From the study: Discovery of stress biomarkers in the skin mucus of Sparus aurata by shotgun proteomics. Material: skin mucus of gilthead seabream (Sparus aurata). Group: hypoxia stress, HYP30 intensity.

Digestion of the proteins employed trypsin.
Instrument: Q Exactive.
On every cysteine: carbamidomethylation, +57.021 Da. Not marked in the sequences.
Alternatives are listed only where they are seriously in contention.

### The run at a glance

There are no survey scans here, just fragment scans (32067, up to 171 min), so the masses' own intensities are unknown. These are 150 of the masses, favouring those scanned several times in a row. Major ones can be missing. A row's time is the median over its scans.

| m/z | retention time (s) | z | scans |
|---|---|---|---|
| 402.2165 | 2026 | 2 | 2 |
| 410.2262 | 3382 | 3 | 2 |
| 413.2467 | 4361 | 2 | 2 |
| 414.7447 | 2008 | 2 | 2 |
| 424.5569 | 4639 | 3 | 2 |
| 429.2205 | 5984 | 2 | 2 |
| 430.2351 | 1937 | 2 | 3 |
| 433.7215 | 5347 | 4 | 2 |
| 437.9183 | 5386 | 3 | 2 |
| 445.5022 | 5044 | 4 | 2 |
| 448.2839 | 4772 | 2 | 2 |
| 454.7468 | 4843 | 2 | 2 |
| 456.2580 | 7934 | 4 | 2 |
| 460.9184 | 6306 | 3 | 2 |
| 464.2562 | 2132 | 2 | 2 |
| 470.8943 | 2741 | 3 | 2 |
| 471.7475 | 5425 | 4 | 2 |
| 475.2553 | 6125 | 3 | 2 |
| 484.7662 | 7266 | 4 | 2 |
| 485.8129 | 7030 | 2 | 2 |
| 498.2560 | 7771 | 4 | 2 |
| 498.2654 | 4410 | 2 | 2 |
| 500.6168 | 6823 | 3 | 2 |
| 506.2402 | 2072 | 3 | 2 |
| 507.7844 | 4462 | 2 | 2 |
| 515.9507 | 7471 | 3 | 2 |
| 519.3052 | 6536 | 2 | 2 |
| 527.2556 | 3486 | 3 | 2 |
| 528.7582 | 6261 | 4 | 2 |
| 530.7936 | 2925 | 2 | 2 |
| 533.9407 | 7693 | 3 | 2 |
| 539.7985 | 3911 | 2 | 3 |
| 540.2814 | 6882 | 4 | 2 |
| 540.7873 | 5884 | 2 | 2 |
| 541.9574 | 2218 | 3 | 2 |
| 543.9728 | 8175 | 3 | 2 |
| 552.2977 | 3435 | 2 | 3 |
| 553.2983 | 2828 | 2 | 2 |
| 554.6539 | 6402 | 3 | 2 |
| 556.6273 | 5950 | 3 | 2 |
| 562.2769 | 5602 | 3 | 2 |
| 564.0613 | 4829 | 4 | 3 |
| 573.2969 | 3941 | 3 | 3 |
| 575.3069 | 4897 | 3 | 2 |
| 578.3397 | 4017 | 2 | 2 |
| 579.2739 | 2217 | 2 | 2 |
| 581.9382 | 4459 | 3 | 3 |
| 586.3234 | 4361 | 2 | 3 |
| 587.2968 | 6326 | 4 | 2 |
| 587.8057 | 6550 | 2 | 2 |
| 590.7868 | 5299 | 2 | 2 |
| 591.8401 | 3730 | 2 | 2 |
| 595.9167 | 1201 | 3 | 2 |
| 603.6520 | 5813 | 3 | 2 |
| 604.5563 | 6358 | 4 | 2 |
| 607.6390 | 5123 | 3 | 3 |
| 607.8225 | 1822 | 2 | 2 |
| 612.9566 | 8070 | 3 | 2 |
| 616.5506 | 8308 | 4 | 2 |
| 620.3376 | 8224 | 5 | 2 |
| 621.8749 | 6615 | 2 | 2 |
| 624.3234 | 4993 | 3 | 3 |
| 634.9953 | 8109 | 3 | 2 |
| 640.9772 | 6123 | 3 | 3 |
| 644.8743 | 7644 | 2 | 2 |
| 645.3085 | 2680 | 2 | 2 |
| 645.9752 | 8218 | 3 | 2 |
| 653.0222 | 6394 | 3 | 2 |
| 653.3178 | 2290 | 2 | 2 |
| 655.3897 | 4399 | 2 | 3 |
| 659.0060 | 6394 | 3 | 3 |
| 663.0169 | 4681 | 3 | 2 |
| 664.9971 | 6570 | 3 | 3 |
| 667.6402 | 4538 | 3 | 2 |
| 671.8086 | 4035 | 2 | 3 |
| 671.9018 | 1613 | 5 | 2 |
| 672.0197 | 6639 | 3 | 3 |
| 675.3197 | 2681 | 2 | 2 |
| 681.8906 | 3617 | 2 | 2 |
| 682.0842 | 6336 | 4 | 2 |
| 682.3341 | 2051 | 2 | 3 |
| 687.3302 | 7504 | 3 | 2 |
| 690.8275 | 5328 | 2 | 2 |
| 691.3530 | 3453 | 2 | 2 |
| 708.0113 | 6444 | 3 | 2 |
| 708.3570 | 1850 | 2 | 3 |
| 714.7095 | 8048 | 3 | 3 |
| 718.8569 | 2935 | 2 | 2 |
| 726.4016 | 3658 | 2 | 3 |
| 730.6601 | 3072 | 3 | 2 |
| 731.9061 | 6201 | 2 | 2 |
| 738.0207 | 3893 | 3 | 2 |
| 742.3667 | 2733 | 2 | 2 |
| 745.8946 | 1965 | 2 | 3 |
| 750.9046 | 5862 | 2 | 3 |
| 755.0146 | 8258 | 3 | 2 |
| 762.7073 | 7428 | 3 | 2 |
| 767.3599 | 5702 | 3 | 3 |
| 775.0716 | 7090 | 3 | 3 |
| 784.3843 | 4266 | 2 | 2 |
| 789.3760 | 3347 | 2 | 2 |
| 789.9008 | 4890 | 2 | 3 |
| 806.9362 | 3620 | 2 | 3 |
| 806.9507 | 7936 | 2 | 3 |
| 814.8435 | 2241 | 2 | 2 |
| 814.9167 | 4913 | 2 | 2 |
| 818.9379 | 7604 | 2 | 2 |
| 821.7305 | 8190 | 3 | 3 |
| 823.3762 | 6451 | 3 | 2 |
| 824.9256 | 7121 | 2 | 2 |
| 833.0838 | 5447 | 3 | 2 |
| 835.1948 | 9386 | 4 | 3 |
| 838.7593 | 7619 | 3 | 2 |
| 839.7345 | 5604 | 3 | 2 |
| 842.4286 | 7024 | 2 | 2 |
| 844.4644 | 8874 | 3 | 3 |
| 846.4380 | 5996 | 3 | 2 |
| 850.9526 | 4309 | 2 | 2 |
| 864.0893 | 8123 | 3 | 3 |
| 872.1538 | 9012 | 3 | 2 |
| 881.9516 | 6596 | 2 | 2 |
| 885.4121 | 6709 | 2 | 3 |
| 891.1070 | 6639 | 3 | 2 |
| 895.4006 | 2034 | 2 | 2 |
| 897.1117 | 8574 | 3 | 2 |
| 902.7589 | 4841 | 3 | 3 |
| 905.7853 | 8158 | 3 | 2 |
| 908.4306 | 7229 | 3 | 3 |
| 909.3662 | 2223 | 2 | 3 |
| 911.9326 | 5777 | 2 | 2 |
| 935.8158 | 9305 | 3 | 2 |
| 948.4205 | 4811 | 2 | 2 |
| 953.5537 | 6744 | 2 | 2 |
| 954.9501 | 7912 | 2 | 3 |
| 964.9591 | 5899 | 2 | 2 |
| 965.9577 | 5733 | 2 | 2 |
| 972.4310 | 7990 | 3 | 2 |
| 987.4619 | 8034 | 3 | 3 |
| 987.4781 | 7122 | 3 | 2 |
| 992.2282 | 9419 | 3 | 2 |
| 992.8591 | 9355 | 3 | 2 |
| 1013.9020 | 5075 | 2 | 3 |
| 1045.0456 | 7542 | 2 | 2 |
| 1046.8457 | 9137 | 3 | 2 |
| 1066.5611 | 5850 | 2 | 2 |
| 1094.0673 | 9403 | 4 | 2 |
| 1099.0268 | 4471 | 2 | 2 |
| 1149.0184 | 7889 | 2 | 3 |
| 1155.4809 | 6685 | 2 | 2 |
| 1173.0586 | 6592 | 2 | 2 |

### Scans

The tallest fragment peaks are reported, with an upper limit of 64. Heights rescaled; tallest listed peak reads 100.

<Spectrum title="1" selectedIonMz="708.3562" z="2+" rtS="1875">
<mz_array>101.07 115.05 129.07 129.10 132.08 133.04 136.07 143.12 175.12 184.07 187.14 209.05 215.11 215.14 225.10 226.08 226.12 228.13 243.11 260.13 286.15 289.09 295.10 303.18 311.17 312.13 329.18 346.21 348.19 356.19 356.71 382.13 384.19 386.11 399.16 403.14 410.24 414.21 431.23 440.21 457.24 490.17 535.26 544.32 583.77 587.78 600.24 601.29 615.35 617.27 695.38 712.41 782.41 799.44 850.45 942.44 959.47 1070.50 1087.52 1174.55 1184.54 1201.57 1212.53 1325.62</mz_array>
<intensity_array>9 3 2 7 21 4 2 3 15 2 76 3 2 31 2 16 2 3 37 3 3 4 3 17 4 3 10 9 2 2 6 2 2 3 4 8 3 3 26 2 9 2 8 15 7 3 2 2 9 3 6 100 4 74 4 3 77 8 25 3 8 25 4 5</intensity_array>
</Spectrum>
Sequence: TLNQCSPALQQR
How sure: very strong, 99%
Other possibilities: nothing close
Peak identities:
175.12	y1
303.18	y2
431.23	y3
544.32	y4
615.35	y5
712.41	y6
356.71	y6 2+
799.44	y7
959.47	y8
1087.52	y9
1201.57	y10
601.29	y10 2+
215.14	b2
329.18	b3
457.24	b4
617.27	b5
286.15	y2-NH3
414.21	y3-NH3
695.38	y6-NH3
348.19	y6-NH3 2+
782.41	y7-NH3
942.44	y8-NH3
1070.50	y9-NH3
535.26	y9-H2O 2+
1184.54	y10-NH3
311.17	b3-H2O
440.21	b4-NH3
600.24	b5-NH3
187.14	a2
215.11	int NQ-CO
228.13	int LN
243.11	int NQ
289.09	int QC
356.19	int LNQ
403.14	int NQC
410.24	int PALQ
490.17	int NQCS
101.07	immonium Q
133.04	immonium C(cam)

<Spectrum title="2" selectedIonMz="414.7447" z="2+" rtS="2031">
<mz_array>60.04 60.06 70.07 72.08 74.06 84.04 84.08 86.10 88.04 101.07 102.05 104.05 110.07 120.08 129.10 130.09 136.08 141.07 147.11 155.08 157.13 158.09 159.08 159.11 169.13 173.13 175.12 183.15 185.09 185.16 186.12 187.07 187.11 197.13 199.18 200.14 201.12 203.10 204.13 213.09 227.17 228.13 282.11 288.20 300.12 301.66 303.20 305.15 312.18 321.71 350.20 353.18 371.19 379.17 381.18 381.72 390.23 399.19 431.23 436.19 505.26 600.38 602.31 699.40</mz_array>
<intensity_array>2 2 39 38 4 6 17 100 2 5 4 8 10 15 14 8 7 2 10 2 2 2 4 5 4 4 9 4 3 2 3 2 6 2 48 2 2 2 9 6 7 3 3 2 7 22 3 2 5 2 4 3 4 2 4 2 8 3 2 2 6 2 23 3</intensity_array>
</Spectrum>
Sequence: LIPDSVGK
How sure: very strong, 99%
Other possibilities: nothing close
Peak identities:
147.11	y1
204.13	y2
303.20	y3
390.23	y4
505.26	y5
602.31	y6
301.66	y6 2+
227.17	b2
129.10	y1-H2O
130.09	y1-NH3
186.12	y2-H2O
187.11	y2-NH3
199.18	a2
185.09	int PD-CO
213.09	int PD
282.11	int PDS-H2O
300.12	int PDS
399.19	int PDSV
60.04	immonium S
70.07	immonium P
72.08	immonium V
84.08	immonium K-NH3
86.10	immonium L/I
88.04	immonium D

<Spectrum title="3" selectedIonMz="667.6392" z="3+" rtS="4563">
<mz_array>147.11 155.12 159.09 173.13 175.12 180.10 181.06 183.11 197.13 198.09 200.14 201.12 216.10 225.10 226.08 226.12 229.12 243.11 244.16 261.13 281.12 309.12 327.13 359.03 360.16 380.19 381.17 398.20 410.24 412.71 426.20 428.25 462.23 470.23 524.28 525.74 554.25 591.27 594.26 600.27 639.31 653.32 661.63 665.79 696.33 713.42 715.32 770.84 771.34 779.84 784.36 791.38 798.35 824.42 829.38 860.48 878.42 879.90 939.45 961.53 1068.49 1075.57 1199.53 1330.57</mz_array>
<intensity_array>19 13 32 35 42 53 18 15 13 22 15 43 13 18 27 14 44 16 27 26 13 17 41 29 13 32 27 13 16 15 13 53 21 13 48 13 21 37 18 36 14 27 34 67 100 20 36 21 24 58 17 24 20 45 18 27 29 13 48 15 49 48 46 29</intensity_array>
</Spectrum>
Sequence: QNTVEVMMEDKGDSVYR
How sure: very strong, 99%
Other possibilities: nothing close
Peak identities:
175.12	y1
524.28	y4
639.31	y5
696.33	y6
824.42	y7
412.71	y7 2+
939.45	y8
470.23	y8 2+
1068.49	y9
1199.53	y10
600.27	y10 2+
1330.57	y11
665.79	y11 2+
715.32	y12 2+
779.84	y13 2+
829.38	y14 2+
879.90	y15 2+
243.11	b2
525.74	y9-H2O 2+
770.84	y13-H2O 2+
225.10	b2-H2O
226.08	b2-NH3
327.13	b3-NH3
426.20	b4-NH3
554.25	b5-H2O
653.32	b6-H2O
784.36	b7-H2O
661.63	parent-H2O 3+
173.13	int TV-CO
183.11	int TV-H2O
198.09	int NT-H2O
201.12	int TV
216.10	int NT
229.12	int VE
360.16	int EVM
771.34	y13-H2O 2+ iso1

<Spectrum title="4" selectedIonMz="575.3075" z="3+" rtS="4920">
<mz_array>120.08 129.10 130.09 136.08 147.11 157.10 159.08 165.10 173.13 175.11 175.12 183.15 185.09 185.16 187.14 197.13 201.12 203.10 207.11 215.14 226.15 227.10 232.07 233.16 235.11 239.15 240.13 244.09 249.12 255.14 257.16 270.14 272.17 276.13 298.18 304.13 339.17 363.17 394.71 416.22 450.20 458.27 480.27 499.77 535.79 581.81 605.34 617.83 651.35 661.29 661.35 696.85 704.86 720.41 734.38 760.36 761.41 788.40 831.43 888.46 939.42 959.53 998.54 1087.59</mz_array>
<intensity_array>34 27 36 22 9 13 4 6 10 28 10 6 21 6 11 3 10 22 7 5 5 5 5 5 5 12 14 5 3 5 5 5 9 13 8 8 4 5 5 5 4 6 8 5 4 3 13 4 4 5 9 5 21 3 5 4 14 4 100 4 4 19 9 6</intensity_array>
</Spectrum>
Sequence: TTLSSFQKPEFSVPR
How sure: very strong, 99%
Other possibilities: nothing close
Peak identities:
175.12	y1
272.17	y2
458.27	y4
605.34	y5
734.38	y6
831.43	y7
416.22	y7 2+
959.53	y8
480.27	y8 2+
1087.59	y9
617.83	y10 2+
661.35	y11 2+
704.86	y12 2+
761.41	y13 2+
203.10	b2
255.14	y2-NH3
535.79	y9-NH3 2+
185.09	b2-H2O
298.18	b3-H2O
175.11	a2
173.13	int LS-CO
187.14	int TL-CO
197.13	int VP
201.12	int LS
207.11	int SF-CO
215.14	int TL
226.15	int KP
227.10	int PE
235.11	int SF
257.16	int QK
276.13	int FQ
363.17	int SFQ
450.20	int SSFQ
120.08	immonium F

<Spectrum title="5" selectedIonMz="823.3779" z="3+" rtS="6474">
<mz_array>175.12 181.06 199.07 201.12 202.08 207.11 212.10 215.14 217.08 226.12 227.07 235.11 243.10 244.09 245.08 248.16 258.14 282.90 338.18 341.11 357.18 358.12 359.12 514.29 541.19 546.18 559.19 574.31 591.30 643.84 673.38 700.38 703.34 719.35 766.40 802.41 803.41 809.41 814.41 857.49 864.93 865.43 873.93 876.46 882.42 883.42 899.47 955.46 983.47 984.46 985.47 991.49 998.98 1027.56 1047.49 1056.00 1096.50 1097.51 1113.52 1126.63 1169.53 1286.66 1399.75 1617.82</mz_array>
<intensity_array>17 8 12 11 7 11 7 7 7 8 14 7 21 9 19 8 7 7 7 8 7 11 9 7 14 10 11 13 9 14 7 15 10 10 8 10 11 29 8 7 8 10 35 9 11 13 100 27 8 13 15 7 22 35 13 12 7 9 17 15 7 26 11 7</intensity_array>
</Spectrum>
Sequence: [Acetyl]-AEDNSYESMLCVKPEVHVYR
How sure: very strong, 99%
Other possibilities: nothing close
Peak identities:
175.12	y1
338.18	y2
574.31	y4
673.38	y5
802.41	y6
899.47	y7
1027.56	y8
514.29	y8 2+
1126.63	y9
1286.66	y10
643.84	y10 2+
1399.75	y11
700.38	y11 2+
1617.82	y13
809.41	y13 2+
873.93	y14 2+
955.46	y15 2+
998.98	y16 2+
1056.00	y17 2+
1113.52	y18 2+
243.10	b2
358.12	b3
559.19	b5
864.93	y14-H2O 2+
1047.49	y17-NH3 2+
1169.53	y19-NH3 2+
541.19	b5-H2O
199.07	int ES-H2O
202.08	int NS
217.08	int ES
227.07	int ED-H2O
245.08	int ED
341.11	int EDN-H2O
359.12	int EDN
865.43	y14-H2O 2+ iso1

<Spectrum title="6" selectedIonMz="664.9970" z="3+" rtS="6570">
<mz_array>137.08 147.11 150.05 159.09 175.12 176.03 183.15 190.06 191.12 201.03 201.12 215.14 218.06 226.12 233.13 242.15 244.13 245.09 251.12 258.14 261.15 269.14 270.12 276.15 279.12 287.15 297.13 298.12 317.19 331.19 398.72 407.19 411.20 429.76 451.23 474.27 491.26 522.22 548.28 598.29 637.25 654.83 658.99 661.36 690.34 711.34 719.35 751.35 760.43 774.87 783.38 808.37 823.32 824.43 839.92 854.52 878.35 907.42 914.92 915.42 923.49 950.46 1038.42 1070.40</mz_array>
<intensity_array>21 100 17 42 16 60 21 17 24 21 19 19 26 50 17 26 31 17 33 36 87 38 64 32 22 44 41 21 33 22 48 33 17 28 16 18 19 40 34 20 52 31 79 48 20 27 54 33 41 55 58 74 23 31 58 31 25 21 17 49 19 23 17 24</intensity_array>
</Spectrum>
Sequence: QWLQEIDRYASENVNK
How sure: very strong, 99%
Other possibilities: nothing close
Peak identities:
147.11	y1
261.15	y2
474.27	y4
690.34	y6
598.29	y10 2+
654.83	y11 2+
719.35	y12 2+
783.38	y13 2+
839.92	y14 2+
244.13	y2-NH3
907.42	y8-NH3
774.87	y13-NH3 2+
297.13	b2-H2O
298.12	b2-NH3
411.20	b3-NH3
751.35	b12-H2O 2+
808.37	b13-H2O 2+
914.92	b15-H2O 2+
915.42	b15-NH3 2+
287.15	a2
658.99	parent-H2O 3+
242.15	int LQ
548.28	int IDRY
159.09	immonium W

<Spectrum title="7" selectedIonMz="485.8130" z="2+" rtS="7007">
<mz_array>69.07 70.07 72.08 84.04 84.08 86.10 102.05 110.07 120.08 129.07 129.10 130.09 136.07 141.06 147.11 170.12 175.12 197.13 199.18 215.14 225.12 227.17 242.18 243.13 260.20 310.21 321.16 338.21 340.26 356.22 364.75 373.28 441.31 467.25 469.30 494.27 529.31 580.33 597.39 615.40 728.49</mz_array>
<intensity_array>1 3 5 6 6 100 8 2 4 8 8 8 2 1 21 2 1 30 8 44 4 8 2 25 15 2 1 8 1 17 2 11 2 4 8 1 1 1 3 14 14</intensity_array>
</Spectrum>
Sequence: EILEILIK
How sure: very strong, 99%
Other possibilities: nothing close
Peak identities:
147.11	y1
260.20	y2
373.28	y3
615.40	y5
728.49	y6
364.75	y6 2+
243.13	b2
356.22	b3
129.10	y1-H2O
130.09	y1-NH3
242.18	y2-H2O
597.39	y5-H2O
225.12	b2-H2O
338.21	b3-H2O
467.25	b4-H2O
580.33	b5-H2O
102.05	a1
215.14	a2
199.18	int IL-CO
227.17	int IL
340.26	int ILI
469.30	int ILEI
84.04	immonium E-H2O
84.08	immonium K-NH3
86.10	immonium L/I

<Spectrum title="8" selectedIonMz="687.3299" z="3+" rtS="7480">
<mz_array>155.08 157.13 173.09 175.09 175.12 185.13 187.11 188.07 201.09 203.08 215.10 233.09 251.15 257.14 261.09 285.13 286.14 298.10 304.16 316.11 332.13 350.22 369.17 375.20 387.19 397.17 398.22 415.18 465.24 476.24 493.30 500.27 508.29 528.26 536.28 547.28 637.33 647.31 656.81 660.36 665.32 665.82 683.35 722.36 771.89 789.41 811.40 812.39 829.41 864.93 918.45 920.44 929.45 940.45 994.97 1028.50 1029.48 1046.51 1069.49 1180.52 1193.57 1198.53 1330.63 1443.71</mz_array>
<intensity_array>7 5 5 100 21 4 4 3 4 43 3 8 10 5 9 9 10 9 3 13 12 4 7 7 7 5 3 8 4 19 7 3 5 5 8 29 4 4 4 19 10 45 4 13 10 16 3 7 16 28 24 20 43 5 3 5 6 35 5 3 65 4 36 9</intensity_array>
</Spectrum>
Sequence: AMEADVLHFQEELATAER
How sure: very strong, 99%
Other possibilities: nothing close
Peak identities:
175.12	y1
304.16	y2
375.20	y3
476.24	y4
547.28	y5
660.36	y6
789.41	y7
918.45	y8
1046.51	y9
1193.57	y10
1330.63	y11
665.82	y11 2+
1443.71	y12
722.36	y12 2+
771.89	y13 2+
829.41	y14 2+
864.93	y15 2+
929.45	y16 2+
994.97	y17 2+
203.08	b2
332.13	b3
1028.50	y9-H2O
1029.48	y9-NH3
656.81	y11-H2O 2+
920.44	y16-H2O 2+
175.09	a2
155.08	int AT-H2O
157.13	int LA-CO
173.09	int AT
185.13	int LA
187.11	int DV-CO
201.09	int EA
215.10	int DV
233.09	int ME-CO
251.15	int LH
257.14	int HF-CO
261.09	int ME
285.13	int HF
286.14	int ADV
298.10	int EAD-H2O
316.11	int EAD
350.22	int VLH
398.22	int LHF
415.18	int EADV
465.24	int DVLH

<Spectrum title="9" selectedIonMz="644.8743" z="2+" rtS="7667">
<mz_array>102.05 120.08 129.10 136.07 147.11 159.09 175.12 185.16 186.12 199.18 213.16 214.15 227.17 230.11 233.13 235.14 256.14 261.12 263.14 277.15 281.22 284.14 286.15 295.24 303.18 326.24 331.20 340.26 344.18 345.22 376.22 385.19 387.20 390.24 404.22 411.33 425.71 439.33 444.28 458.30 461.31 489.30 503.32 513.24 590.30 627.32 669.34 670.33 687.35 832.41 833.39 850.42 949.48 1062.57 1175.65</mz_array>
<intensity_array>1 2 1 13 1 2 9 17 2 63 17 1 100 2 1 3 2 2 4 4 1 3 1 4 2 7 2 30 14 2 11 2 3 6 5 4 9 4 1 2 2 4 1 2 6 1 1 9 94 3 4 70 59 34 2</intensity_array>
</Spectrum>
Sequence: LLIVYPWTQR
How sure: very strong, 99%
Other possibilities: nothing close
Peak identities:
175.12	y1
303.18	y2
404.22	y3
590.30	y4
687.35	y5
344.18	y5 2+
850.42	y6
425.71	y6 2+
949.48	y7
1062.57	y8
1175.65	y9
227.17	b2
340.26	b3
439.33	b4
286.15	y2-NH3
387.20	y3-NH3
669.34	y5-H2O
670.33	y5-NH3
832.41	y6-H2O
833.39	y6-NH3
199.18	a2
411.33	a4
185.16	int IV-CO
213.16	int IV
230.11	int TQ
233.13	int YP-CO
235.14	int VY-CO
256.14	int PW-CO
261.12	int YP
263.14	int VY
284.14	int PW
326.24	int LIV
376.22	int IVY
385.19	int PWT
489.30	int LIVY
513.24	int PWTQ
136.07	immonium Y
159.09	immonium W

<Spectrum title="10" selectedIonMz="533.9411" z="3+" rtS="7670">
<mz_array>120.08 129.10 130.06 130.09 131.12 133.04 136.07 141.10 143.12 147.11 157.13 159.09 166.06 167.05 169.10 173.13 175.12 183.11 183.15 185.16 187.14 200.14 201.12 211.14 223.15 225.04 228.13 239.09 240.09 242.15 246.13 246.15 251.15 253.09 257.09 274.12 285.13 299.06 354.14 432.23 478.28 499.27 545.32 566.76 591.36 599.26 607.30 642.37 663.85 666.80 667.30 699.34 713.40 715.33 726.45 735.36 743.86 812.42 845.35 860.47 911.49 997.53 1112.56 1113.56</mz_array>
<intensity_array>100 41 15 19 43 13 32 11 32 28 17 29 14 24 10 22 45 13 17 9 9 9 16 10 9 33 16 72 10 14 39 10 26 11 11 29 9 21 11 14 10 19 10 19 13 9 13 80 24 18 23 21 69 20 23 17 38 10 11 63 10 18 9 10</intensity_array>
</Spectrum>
Sequence: ICLTDHFAPLWAR
How sure: very strong, 99%
Other possibilities: nothing close
Peak identities:
175.12	y1
246.15	y2
432.23	y3
545.32	y4
642.37	y5
713.40	y6
860.47	y7
997.53	y8
499.27	y8 2+
1112.56	y9
607.30	y10 2+
663.85	y11 2+
743.86	y12 2+
274.12	b2
735.36	y12-NH3 2+
246.13	a2
141.10	int AP-CO
169.10	int AP
183.15	int PL-CO
211.14	int PL
253.09	int DH
285.13	int HF
354.14	int TDH
120.08	immonium F
133.04	immonium C(cam)
159.09	immonium W
1113.56	y9 iso1

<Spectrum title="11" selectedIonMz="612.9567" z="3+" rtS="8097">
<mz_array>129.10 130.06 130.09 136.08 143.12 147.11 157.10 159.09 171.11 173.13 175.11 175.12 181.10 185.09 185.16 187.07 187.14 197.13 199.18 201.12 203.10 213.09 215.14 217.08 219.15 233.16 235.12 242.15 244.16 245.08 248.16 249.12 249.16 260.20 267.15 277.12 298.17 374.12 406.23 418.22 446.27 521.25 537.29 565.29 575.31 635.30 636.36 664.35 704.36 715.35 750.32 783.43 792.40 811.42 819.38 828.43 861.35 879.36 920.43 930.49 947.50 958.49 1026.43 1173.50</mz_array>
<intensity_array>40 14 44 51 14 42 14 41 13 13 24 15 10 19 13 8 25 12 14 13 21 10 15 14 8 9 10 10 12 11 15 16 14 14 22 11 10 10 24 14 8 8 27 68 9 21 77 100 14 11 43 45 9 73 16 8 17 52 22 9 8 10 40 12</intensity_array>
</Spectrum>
Sequence: RGFGFVFFEDNDSATK
How sure: very strong, 99%
Other possibilities: nothing close
Peak identities:
147.11	y1
248.16	y2
406.23	y4
521.25	y5
635.30	y6
750.32	y7
879.36	y8
1026.43	y9
1173.50	y10
418.22	b4
565.29	b5
664.35	b6
811.42	b7
958.49	b8
129.10	y1-H2O
130.09	y1-NH3
861.35	y8-H2O
537.29	a5
636.36	a6
783.43	a7
930.49	a8
217.08	int ED-CO
245.08	int ED
249.12	int FE-CO
277.12	int FE

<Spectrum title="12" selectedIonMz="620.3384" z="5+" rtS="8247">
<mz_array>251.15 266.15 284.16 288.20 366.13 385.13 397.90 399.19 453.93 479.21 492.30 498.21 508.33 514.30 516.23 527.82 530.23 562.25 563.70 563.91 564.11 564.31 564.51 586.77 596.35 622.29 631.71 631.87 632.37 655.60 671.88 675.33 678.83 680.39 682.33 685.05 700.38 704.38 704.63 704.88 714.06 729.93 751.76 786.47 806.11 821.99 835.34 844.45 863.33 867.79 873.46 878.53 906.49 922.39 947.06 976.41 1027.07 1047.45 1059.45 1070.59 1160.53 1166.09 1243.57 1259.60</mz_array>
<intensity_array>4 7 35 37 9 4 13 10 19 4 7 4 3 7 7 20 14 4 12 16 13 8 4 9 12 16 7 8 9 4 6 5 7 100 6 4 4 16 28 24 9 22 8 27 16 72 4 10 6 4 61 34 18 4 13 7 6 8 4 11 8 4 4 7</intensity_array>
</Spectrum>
Sequence: SPVPVSDYLSCHLALVPAHAIVTRPEIR
How sure: very strong, 99%
Other possibilities: nothing close
Peak identities:
288.20	y2
514.30	y4
492.30	y8 2+
527.82	y9 2+
596.35	y10 2+
397.90	y10 3+
631.87	y11 2+
680.39	y12 2+
453.93	y12 3+
729.93	y13 2+
786.47	y14 2+
821.99	y15 2+
878.53	y16 2+
947.06	y17 2+
631.71	y17 3+
1027.07	y18 2+
685.05	y18 3+
1070.59	y19 2+
714.06	y19 3+
751.76	y20 3+
806.11	y21 3+
844.45	y22 3+
873.46	y23 3+
906.49	y24 3+
563.70	y25 5+
284.16	b3
682.33	b7
671.88	y12-NH3 2+
266.15	b3-H2O
251.15	int HL
366.13	int SDY
385.13	int SCH
399.19	int PVSD
479.21	int SDYL
498.21	int LSCH
562.25	int PVSDY
675.33	int PVSDYL
563.91	y25 5+ iso1
564.11	y25 5+ iso2
564.31	y25 5+ iso3
632.37	y11 2+ iso1

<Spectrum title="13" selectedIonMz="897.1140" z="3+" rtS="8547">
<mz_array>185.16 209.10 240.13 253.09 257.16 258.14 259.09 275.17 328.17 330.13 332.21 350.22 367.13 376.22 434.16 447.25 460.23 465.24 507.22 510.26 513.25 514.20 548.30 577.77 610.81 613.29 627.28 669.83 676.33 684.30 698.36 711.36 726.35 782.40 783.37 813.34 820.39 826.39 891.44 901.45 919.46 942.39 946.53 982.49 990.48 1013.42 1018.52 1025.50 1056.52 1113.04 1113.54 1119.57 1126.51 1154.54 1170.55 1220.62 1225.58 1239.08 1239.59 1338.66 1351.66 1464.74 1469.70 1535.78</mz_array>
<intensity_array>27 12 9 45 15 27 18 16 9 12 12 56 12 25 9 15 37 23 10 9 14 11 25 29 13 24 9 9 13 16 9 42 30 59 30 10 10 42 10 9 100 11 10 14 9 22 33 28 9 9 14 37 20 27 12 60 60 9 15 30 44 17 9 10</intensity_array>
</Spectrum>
Sequence: VIHDNFGIEEALMTTVHAYTATQK
How sure: very strong, 99%
Other possibilities: nothing close
Peak identities:
275.17	y2
376.22	y3
447.25	y4
548.30	y5
711.36	y6
782.40	y7
919.46	y8
460.23	y8 2+
1018.52	y9
1119.57	y10
1220.62	y11
610.81	y11 2+
1351.66	y12
676.33	y12 2+
1464.74	y13
1535.78	y14
982.49	y18 2+
1113.04	y20 2+
1170.55	y21 2+
1239.08	y22 2+
826.39	y22 3+
350.22	b3
465.24	b4
726.35	b6
783.37	b7
1025.50	b9
513.25	b9 2+
1154.54	b10
577.77	b10 2+
1225.58	b11
613.29	b11 2+
1338.66	b12
669.83	b12 2+
1469.70	b13
257.16	y2-H2O
258.14	y2-NH3
901.45	y8-H2O
332.21	b3-H2O
185.16	a2
698.36	a6
891.44	parent-NH3 3+
209.10	int HA
253.09	int HD
259.09	int EE
330.13	int EEA
367.13	int HDN
434.16	int DNFG
514.20	int HDNF
1113.54	y20 2+ iso1
1239.59	y22 2+ iso1

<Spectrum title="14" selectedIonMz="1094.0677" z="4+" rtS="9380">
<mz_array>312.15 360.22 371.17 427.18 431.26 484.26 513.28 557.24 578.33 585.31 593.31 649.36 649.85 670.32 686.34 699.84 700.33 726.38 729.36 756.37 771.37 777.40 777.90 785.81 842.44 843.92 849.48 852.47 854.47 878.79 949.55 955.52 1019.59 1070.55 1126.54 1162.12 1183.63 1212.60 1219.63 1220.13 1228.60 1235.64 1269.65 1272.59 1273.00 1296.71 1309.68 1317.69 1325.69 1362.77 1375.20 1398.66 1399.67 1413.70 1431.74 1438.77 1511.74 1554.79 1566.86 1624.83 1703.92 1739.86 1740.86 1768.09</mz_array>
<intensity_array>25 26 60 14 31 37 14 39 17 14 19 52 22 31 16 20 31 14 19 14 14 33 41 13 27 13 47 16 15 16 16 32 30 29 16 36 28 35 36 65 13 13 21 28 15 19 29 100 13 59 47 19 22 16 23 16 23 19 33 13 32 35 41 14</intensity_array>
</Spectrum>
Sequence: GEPCILTDKPTWIIDPVDGTTNFVHGFPFVAVSIAFAVNK
How sure: very strong, 99%
Other possibilities: nothing close
Peak identities:
360.22	y3
431.26	y4
578.33	y5
649.36	y6
849.48	y8
1019.59	y10
1362.77	y13
1566.86	y15
1703.92	y16
852.47	y16 2+
1162.12	y22 2+
1219.63	y23 2+
1317.69	y25 2+
878.79	y25 3+
1375.20	y26 2+
1431.74	y27 2+
1273.00	y35 3+
557.24	b5
670.32	b6
771.37	b7
1212.60	b11
1398.66	b12
699.84	b12 2+
1511.74	b13
756.37	b13 2+
1624.83	b14
1739.86	b15
312.15	int DPV
371.17	int PCI
427.18	int DPVD
484.26	int PCIL
513.28	int KPTW
585.31	int PCILT
700.33	int PCILTD
726.38	int PTWIID
1220.13	y23 2+ iso1
1740.86	b15 iso1

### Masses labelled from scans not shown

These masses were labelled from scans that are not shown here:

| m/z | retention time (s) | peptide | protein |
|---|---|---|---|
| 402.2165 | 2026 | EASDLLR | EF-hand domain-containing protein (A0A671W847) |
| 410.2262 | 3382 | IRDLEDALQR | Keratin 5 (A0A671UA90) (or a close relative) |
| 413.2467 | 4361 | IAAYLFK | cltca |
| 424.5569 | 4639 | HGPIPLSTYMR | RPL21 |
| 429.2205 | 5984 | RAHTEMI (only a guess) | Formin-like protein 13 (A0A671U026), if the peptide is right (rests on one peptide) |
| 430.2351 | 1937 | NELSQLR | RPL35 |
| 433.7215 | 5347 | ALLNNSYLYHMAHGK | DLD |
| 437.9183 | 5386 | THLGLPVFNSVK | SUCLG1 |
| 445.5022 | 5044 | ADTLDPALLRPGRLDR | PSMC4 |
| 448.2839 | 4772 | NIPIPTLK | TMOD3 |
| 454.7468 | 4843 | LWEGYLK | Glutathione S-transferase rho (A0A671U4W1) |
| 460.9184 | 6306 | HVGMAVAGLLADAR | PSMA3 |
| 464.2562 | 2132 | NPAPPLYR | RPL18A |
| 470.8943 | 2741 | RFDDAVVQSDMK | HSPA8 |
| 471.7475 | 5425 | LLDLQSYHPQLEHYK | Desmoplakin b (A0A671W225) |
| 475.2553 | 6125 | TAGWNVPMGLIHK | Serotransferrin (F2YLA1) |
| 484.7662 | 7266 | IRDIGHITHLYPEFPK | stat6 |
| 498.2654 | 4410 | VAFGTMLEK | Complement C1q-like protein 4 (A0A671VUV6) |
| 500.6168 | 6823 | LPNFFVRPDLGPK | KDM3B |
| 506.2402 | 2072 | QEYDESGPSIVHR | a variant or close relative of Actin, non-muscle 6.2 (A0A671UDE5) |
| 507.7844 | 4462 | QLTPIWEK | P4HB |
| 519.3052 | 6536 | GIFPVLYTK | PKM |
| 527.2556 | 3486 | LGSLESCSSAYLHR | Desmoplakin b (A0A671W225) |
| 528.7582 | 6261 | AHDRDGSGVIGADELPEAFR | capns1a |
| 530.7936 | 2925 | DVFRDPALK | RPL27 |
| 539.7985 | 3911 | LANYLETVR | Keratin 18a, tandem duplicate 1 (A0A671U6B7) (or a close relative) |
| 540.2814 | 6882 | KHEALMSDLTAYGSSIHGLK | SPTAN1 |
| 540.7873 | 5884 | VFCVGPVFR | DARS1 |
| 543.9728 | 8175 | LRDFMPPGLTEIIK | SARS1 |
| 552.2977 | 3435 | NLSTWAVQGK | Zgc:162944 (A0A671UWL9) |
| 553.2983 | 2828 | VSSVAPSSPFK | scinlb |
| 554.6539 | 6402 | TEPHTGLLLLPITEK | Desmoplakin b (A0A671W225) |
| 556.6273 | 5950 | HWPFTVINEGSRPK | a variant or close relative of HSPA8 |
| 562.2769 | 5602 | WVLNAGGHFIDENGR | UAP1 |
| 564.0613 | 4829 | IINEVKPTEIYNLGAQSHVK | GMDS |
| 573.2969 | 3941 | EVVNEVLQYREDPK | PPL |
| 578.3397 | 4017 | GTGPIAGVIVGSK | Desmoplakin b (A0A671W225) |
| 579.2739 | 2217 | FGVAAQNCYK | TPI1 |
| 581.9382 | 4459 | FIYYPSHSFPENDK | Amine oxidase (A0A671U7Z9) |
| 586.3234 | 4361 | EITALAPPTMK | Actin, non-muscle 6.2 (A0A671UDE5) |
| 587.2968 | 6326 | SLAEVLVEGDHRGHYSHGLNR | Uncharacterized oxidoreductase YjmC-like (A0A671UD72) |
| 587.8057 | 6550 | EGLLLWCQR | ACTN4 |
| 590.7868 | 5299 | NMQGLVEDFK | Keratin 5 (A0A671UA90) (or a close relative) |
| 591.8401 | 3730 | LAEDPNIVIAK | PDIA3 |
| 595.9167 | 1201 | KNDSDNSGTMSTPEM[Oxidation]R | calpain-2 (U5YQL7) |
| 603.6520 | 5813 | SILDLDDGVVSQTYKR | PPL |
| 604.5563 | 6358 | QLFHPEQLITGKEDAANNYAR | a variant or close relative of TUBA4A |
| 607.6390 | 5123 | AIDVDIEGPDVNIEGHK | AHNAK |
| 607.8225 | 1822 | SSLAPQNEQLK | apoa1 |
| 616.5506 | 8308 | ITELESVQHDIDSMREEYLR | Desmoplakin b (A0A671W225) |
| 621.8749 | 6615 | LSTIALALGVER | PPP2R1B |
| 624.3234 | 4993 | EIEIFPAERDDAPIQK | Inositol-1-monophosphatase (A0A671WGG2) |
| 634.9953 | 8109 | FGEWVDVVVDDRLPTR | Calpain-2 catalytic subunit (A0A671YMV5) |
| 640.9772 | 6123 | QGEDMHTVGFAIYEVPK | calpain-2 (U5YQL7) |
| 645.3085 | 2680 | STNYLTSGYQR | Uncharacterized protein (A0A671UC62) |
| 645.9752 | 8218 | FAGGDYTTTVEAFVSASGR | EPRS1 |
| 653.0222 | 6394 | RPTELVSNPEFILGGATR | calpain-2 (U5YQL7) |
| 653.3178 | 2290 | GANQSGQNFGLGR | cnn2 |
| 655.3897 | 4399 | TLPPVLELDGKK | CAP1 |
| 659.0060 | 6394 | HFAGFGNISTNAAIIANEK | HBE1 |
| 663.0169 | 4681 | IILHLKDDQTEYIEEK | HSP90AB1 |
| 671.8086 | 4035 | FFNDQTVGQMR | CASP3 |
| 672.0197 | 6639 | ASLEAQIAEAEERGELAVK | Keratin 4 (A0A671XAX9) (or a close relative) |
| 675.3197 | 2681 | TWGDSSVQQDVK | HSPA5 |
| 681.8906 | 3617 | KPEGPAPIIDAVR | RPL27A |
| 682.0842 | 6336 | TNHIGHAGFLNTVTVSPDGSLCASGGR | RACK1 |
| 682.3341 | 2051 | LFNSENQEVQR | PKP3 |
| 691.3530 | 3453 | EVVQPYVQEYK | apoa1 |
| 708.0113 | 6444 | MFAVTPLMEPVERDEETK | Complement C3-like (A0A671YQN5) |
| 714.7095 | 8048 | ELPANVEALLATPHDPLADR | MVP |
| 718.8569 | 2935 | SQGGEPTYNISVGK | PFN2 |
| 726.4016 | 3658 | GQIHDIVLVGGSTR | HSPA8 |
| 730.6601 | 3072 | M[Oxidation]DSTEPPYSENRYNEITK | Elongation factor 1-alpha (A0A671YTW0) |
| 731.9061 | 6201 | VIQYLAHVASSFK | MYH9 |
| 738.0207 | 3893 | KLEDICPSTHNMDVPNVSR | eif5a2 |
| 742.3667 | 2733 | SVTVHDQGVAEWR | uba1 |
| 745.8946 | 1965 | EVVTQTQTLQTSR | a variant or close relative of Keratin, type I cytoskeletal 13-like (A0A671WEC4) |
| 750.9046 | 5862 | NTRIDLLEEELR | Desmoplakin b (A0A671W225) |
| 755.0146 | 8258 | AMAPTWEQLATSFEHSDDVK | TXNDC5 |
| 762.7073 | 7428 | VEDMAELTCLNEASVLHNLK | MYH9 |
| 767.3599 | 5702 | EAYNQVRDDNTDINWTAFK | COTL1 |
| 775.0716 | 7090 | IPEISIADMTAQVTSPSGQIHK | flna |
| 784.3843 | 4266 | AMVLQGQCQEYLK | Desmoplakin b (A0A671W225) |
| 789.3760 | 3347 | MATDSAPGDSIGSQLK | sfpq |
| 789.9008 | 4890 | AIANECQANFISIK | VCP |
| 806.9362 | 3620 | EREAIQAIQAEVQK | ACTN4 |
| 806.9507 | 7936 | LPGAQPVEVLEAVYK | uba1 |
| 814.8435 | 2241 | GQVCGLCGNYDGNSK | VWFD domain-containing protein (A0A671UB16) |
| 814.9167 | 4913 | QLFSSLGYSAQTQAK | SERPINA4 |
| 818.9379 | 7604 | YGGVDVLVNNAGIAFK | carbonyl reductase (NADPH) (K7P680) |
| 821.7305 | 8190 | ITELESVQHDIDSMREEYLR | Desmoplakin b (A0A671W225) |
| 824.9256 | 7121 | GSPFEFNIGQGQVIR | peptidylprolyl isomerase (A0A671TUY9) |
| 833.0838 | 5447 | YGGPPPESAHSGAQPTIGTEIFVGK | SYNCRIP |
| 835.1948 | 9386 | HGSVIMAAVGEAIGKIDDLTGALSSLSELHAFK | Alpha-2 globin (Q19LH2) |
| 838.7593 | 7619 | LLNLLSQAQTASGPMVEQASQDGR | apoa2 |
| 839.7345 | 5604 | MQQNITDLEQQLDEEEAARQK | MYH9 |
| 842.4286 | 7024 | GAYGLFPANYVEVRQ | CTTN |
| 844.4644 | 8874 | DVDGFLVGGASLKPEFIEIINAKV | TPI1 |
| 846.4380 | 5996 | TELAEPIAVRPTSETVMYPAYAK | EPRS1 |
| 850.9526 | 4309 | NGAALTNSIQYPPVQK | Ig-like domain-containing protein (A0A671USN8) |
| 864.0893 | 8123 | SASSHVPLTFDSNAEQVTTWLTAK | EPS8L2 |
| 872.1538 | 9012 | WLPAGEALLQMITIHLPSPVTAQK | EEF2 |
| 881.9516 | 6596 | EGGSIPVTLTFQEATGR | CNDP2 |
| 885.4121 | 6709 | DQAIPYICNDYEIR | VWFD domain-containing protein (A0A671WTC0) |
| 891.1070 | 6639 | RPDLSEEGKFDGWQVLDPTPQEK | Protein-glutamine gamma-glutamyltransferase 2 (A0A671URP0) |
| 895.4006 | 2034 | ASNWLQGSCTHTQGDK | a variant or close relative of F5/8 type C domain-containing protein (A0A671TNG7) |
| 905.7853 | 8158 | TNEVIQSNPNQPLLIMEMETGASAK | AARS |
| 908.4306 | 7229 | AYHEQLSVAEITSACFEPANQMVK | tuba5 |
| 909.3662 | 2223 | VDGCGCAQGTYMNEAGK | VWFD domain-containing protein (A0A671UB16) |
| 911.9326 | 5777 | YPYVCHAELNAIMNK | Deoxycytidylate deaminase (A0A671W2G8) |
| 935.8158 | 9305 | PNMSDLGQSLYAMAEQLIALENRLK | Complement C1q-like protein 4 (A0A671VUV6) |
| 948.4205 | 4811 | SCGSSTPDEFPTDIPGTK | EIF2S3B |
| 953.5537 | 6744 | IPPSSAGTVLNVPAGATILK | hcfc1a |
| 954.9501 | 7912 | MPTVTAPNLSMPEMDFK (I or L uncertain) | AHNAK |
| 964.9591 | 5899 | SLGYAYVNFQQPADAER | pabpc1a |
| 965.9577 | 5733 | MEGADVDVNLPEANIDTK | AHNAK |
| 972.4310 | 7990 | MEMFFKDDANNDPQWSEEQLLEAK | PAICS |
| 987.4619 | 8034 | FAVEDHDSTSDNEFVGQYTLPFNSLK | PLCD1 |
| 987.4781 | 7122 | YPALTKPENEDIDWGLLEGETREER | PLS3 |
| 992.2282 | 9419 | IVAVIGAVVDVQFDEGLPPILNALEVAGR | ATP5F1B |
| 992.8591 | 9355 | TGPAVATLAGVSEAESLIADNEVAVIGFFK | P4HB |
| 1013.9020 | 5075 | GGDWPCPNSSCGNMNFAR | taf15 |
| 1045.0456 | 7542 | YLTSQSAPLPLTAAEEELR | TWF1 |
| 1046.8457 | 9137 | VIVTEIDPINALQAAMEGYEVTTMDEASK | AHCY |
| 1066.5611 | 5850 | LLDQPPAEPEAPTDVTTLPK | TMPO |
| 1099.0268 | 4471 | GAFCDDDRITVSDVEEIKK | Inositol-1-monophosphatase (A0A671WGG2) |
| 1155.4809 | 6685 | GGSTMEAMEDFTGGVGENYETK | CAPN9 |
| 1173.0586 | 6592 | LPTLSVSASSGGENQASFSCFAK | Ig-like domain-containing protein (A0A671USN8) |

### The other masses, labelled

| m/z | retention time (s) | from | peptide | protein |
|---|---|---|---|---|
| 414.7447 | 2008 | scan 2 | LIPDSVGK | RPS3A |
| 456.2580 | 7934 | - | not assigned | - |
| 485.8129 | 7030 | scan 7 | EILEILIK | GFPT1 |
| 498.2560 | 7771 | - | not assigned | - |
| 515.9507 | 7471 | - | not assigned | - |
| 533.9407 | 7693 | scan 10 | ICLTDHFAPLWAR | UFC1 |
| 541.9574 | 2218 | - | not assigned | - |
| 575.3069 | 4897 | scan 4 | TTLSSFQKPEFSVPR | SNX5 |
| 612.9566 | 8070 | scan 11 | RGFGFVFFEDNDSATK | RRM domain-containing protein (A0A671Y6Y4) |
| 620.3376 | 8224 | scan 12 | SPVPVSDYLSCHLALVPAHAIVTRPEIR | Serotransferrin (F2YLA1) |
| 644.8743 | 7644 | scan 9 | LLIVYPWTQR | HBE1 |
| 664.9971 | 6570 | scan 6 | QWLQEIDRYASENVNK | rab1ba |
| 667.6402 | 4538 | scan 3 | QNTVEVMMEDKGDSVYR | FLNB |
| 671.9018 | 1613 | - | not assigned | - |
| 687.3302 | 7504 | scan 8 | AMEADVLHFQEELATAER | MYH9 |
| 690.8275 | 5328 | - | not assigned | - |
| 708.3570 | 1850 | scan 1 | TLNQCSPALQQR | carbonyl reductase (NADPH) (K7P680) |
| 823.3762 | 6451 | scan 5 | [Acetyl]-AEDNSYESMLCVKPEVHVYR | NECAP2 |
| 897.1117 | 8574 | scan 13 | VIHDNFGIEEALMTTVHAYTATQK | GAPDHS |
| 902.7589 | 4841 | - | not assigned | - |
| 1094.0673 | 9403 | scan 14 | GEPCILTDKPTWIIDPVDGTTNFVHGFPFVAVSIAFAVNK | Inositol-1-monophosphatase (A0A671WGG2) |
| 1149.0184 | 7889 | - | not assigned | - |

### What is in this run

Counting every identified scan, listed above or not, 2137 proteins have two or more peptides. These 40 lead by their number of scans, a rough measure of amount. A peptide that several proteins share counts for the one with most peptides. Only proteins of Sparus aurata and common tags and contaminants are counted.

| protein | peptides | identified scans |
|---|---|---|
| Actin, non-muscle 6.2 (LOC115581364, A0A671UDE5) | 66 | 705 |
| Scinderin like a (scinla, A0A671V0U3) | 49 | 408 |
| Desmoplakin b (LOC115591463, A0A671W225) | 200 | 376 |
| Periplakin (PPL, A0A671V0I1) | 134 | 296 |
| Myosin-9 (MYH9, A0A671YF98) | 123 | 287 |
| Filamin B (FLNB, A0A671XU40) | 114 | 262 |
| AHNAK nucleoprotein (AHNAK, A0A671VWS5) | 162 | 260 |
| Keratin 5 (LOC115584555, A0A671UA90) | 43 | 219 |
| Glyceraldehyde-3-phosphate dehydrogenase (GAPDHS, A0A671WFH9) | 27 | 211 |
| Keratin, type I cytoskeletal 13-like (LOC115575999, A0A671WEC4) | 58 | 191 |
| Heat shock protein 8 (HSPA8, A0A671U983) | 52 | 179 |
| Envoplakin a (evpla, A0A671YGU6) | 106 | 158 |
| Scinderin like b (scinlb, A0A671XSP4) | 42 | 147 |
| Myosin-9 (MYH9, A0A671YFK1) | 80 | 144 |
| Elongation factor 1-alpha (LOC115578801, A0A671YTW0) | 29 | 137 |
| Elongation factor 2 (EEF2, A0A671UK57) | 48 | 132 |
| Actinin alpha 4 (ACTN4, A0A671WKF9) | 45 | 131 |
| EF-hand domain-containing protein (A0A671W847) | 12 | 130 |
| Filamin A (flna, A0A671TL89) | 80 | 117 |
| Inositol-1-monophosphatase (LOC115570187, A0A671WGG2) | 21 | 116 |
| Transitional endoplasmic reticulum ATPase (VCP, A0A671VWG5) | 53 | 112 |
| Deoxycytidylate deaminase (LOC115581070, A0A671W2G8) | 16 | 109 |
| Envoplakin-like (LOC115575925, A0A671U1Y1) | 73 | 108 |
| E1 ubiquitin-activating enzyme (uba1, A0A671UQN0) | 44 | 108 |
| VWFD domain-containing protein (A0A671UB16) | 40 | 103 |
| Bifunctional glutamate/proline--tRNA ligase (EPRS1, A0A671YUF6) | 52 | 97 |
| Envoplakin-like (LOC115575925, A0A671TZM8) | 55 | 95 |
| Junction plakoglobin a (JUP, A0A671TTF4) | 43 | 95 |
| Tubulin alpha chain (TUBA4A, A0A671Z4W3) | 40 | 93 |
| 14-3-3 domain-containing protein (ywhaq, A0A671YNB7) | 20 | 93 |
| 14-3-3 domain-containing protein (ywhaz, A0A671TNW1) | 23 | 91 |
| Alpha-1,4 glucan phosphorylase (PYGL, A0A671WEA0) | 40 | 88 |
| Calpastatin (cast, A0A671UB59) | 38 | 88 |
| Clathrin heavy chain (cltca, A0A671V0B5) | 58 | 87 |
| Protein disulfide-isomerase (P4HB, A0A671TLY7) | 31 | 86 |
| Myosin-10-like (myh14, A0A671X426) | 53 | 85 |
| Serotransferrin (Tf, F2YLA1) | 30 | 85 |
| Heat shock protein 90, alpha (cytosolic), class B member 1 (HSP90AB1, A0A671UEE4) | 40 | 82 |
| Tubulin beta chain (A0A671YHJ9) | 22 | 81 |
| Apolipoprotein A-I (apoa1, O42175) | 22 | 76 |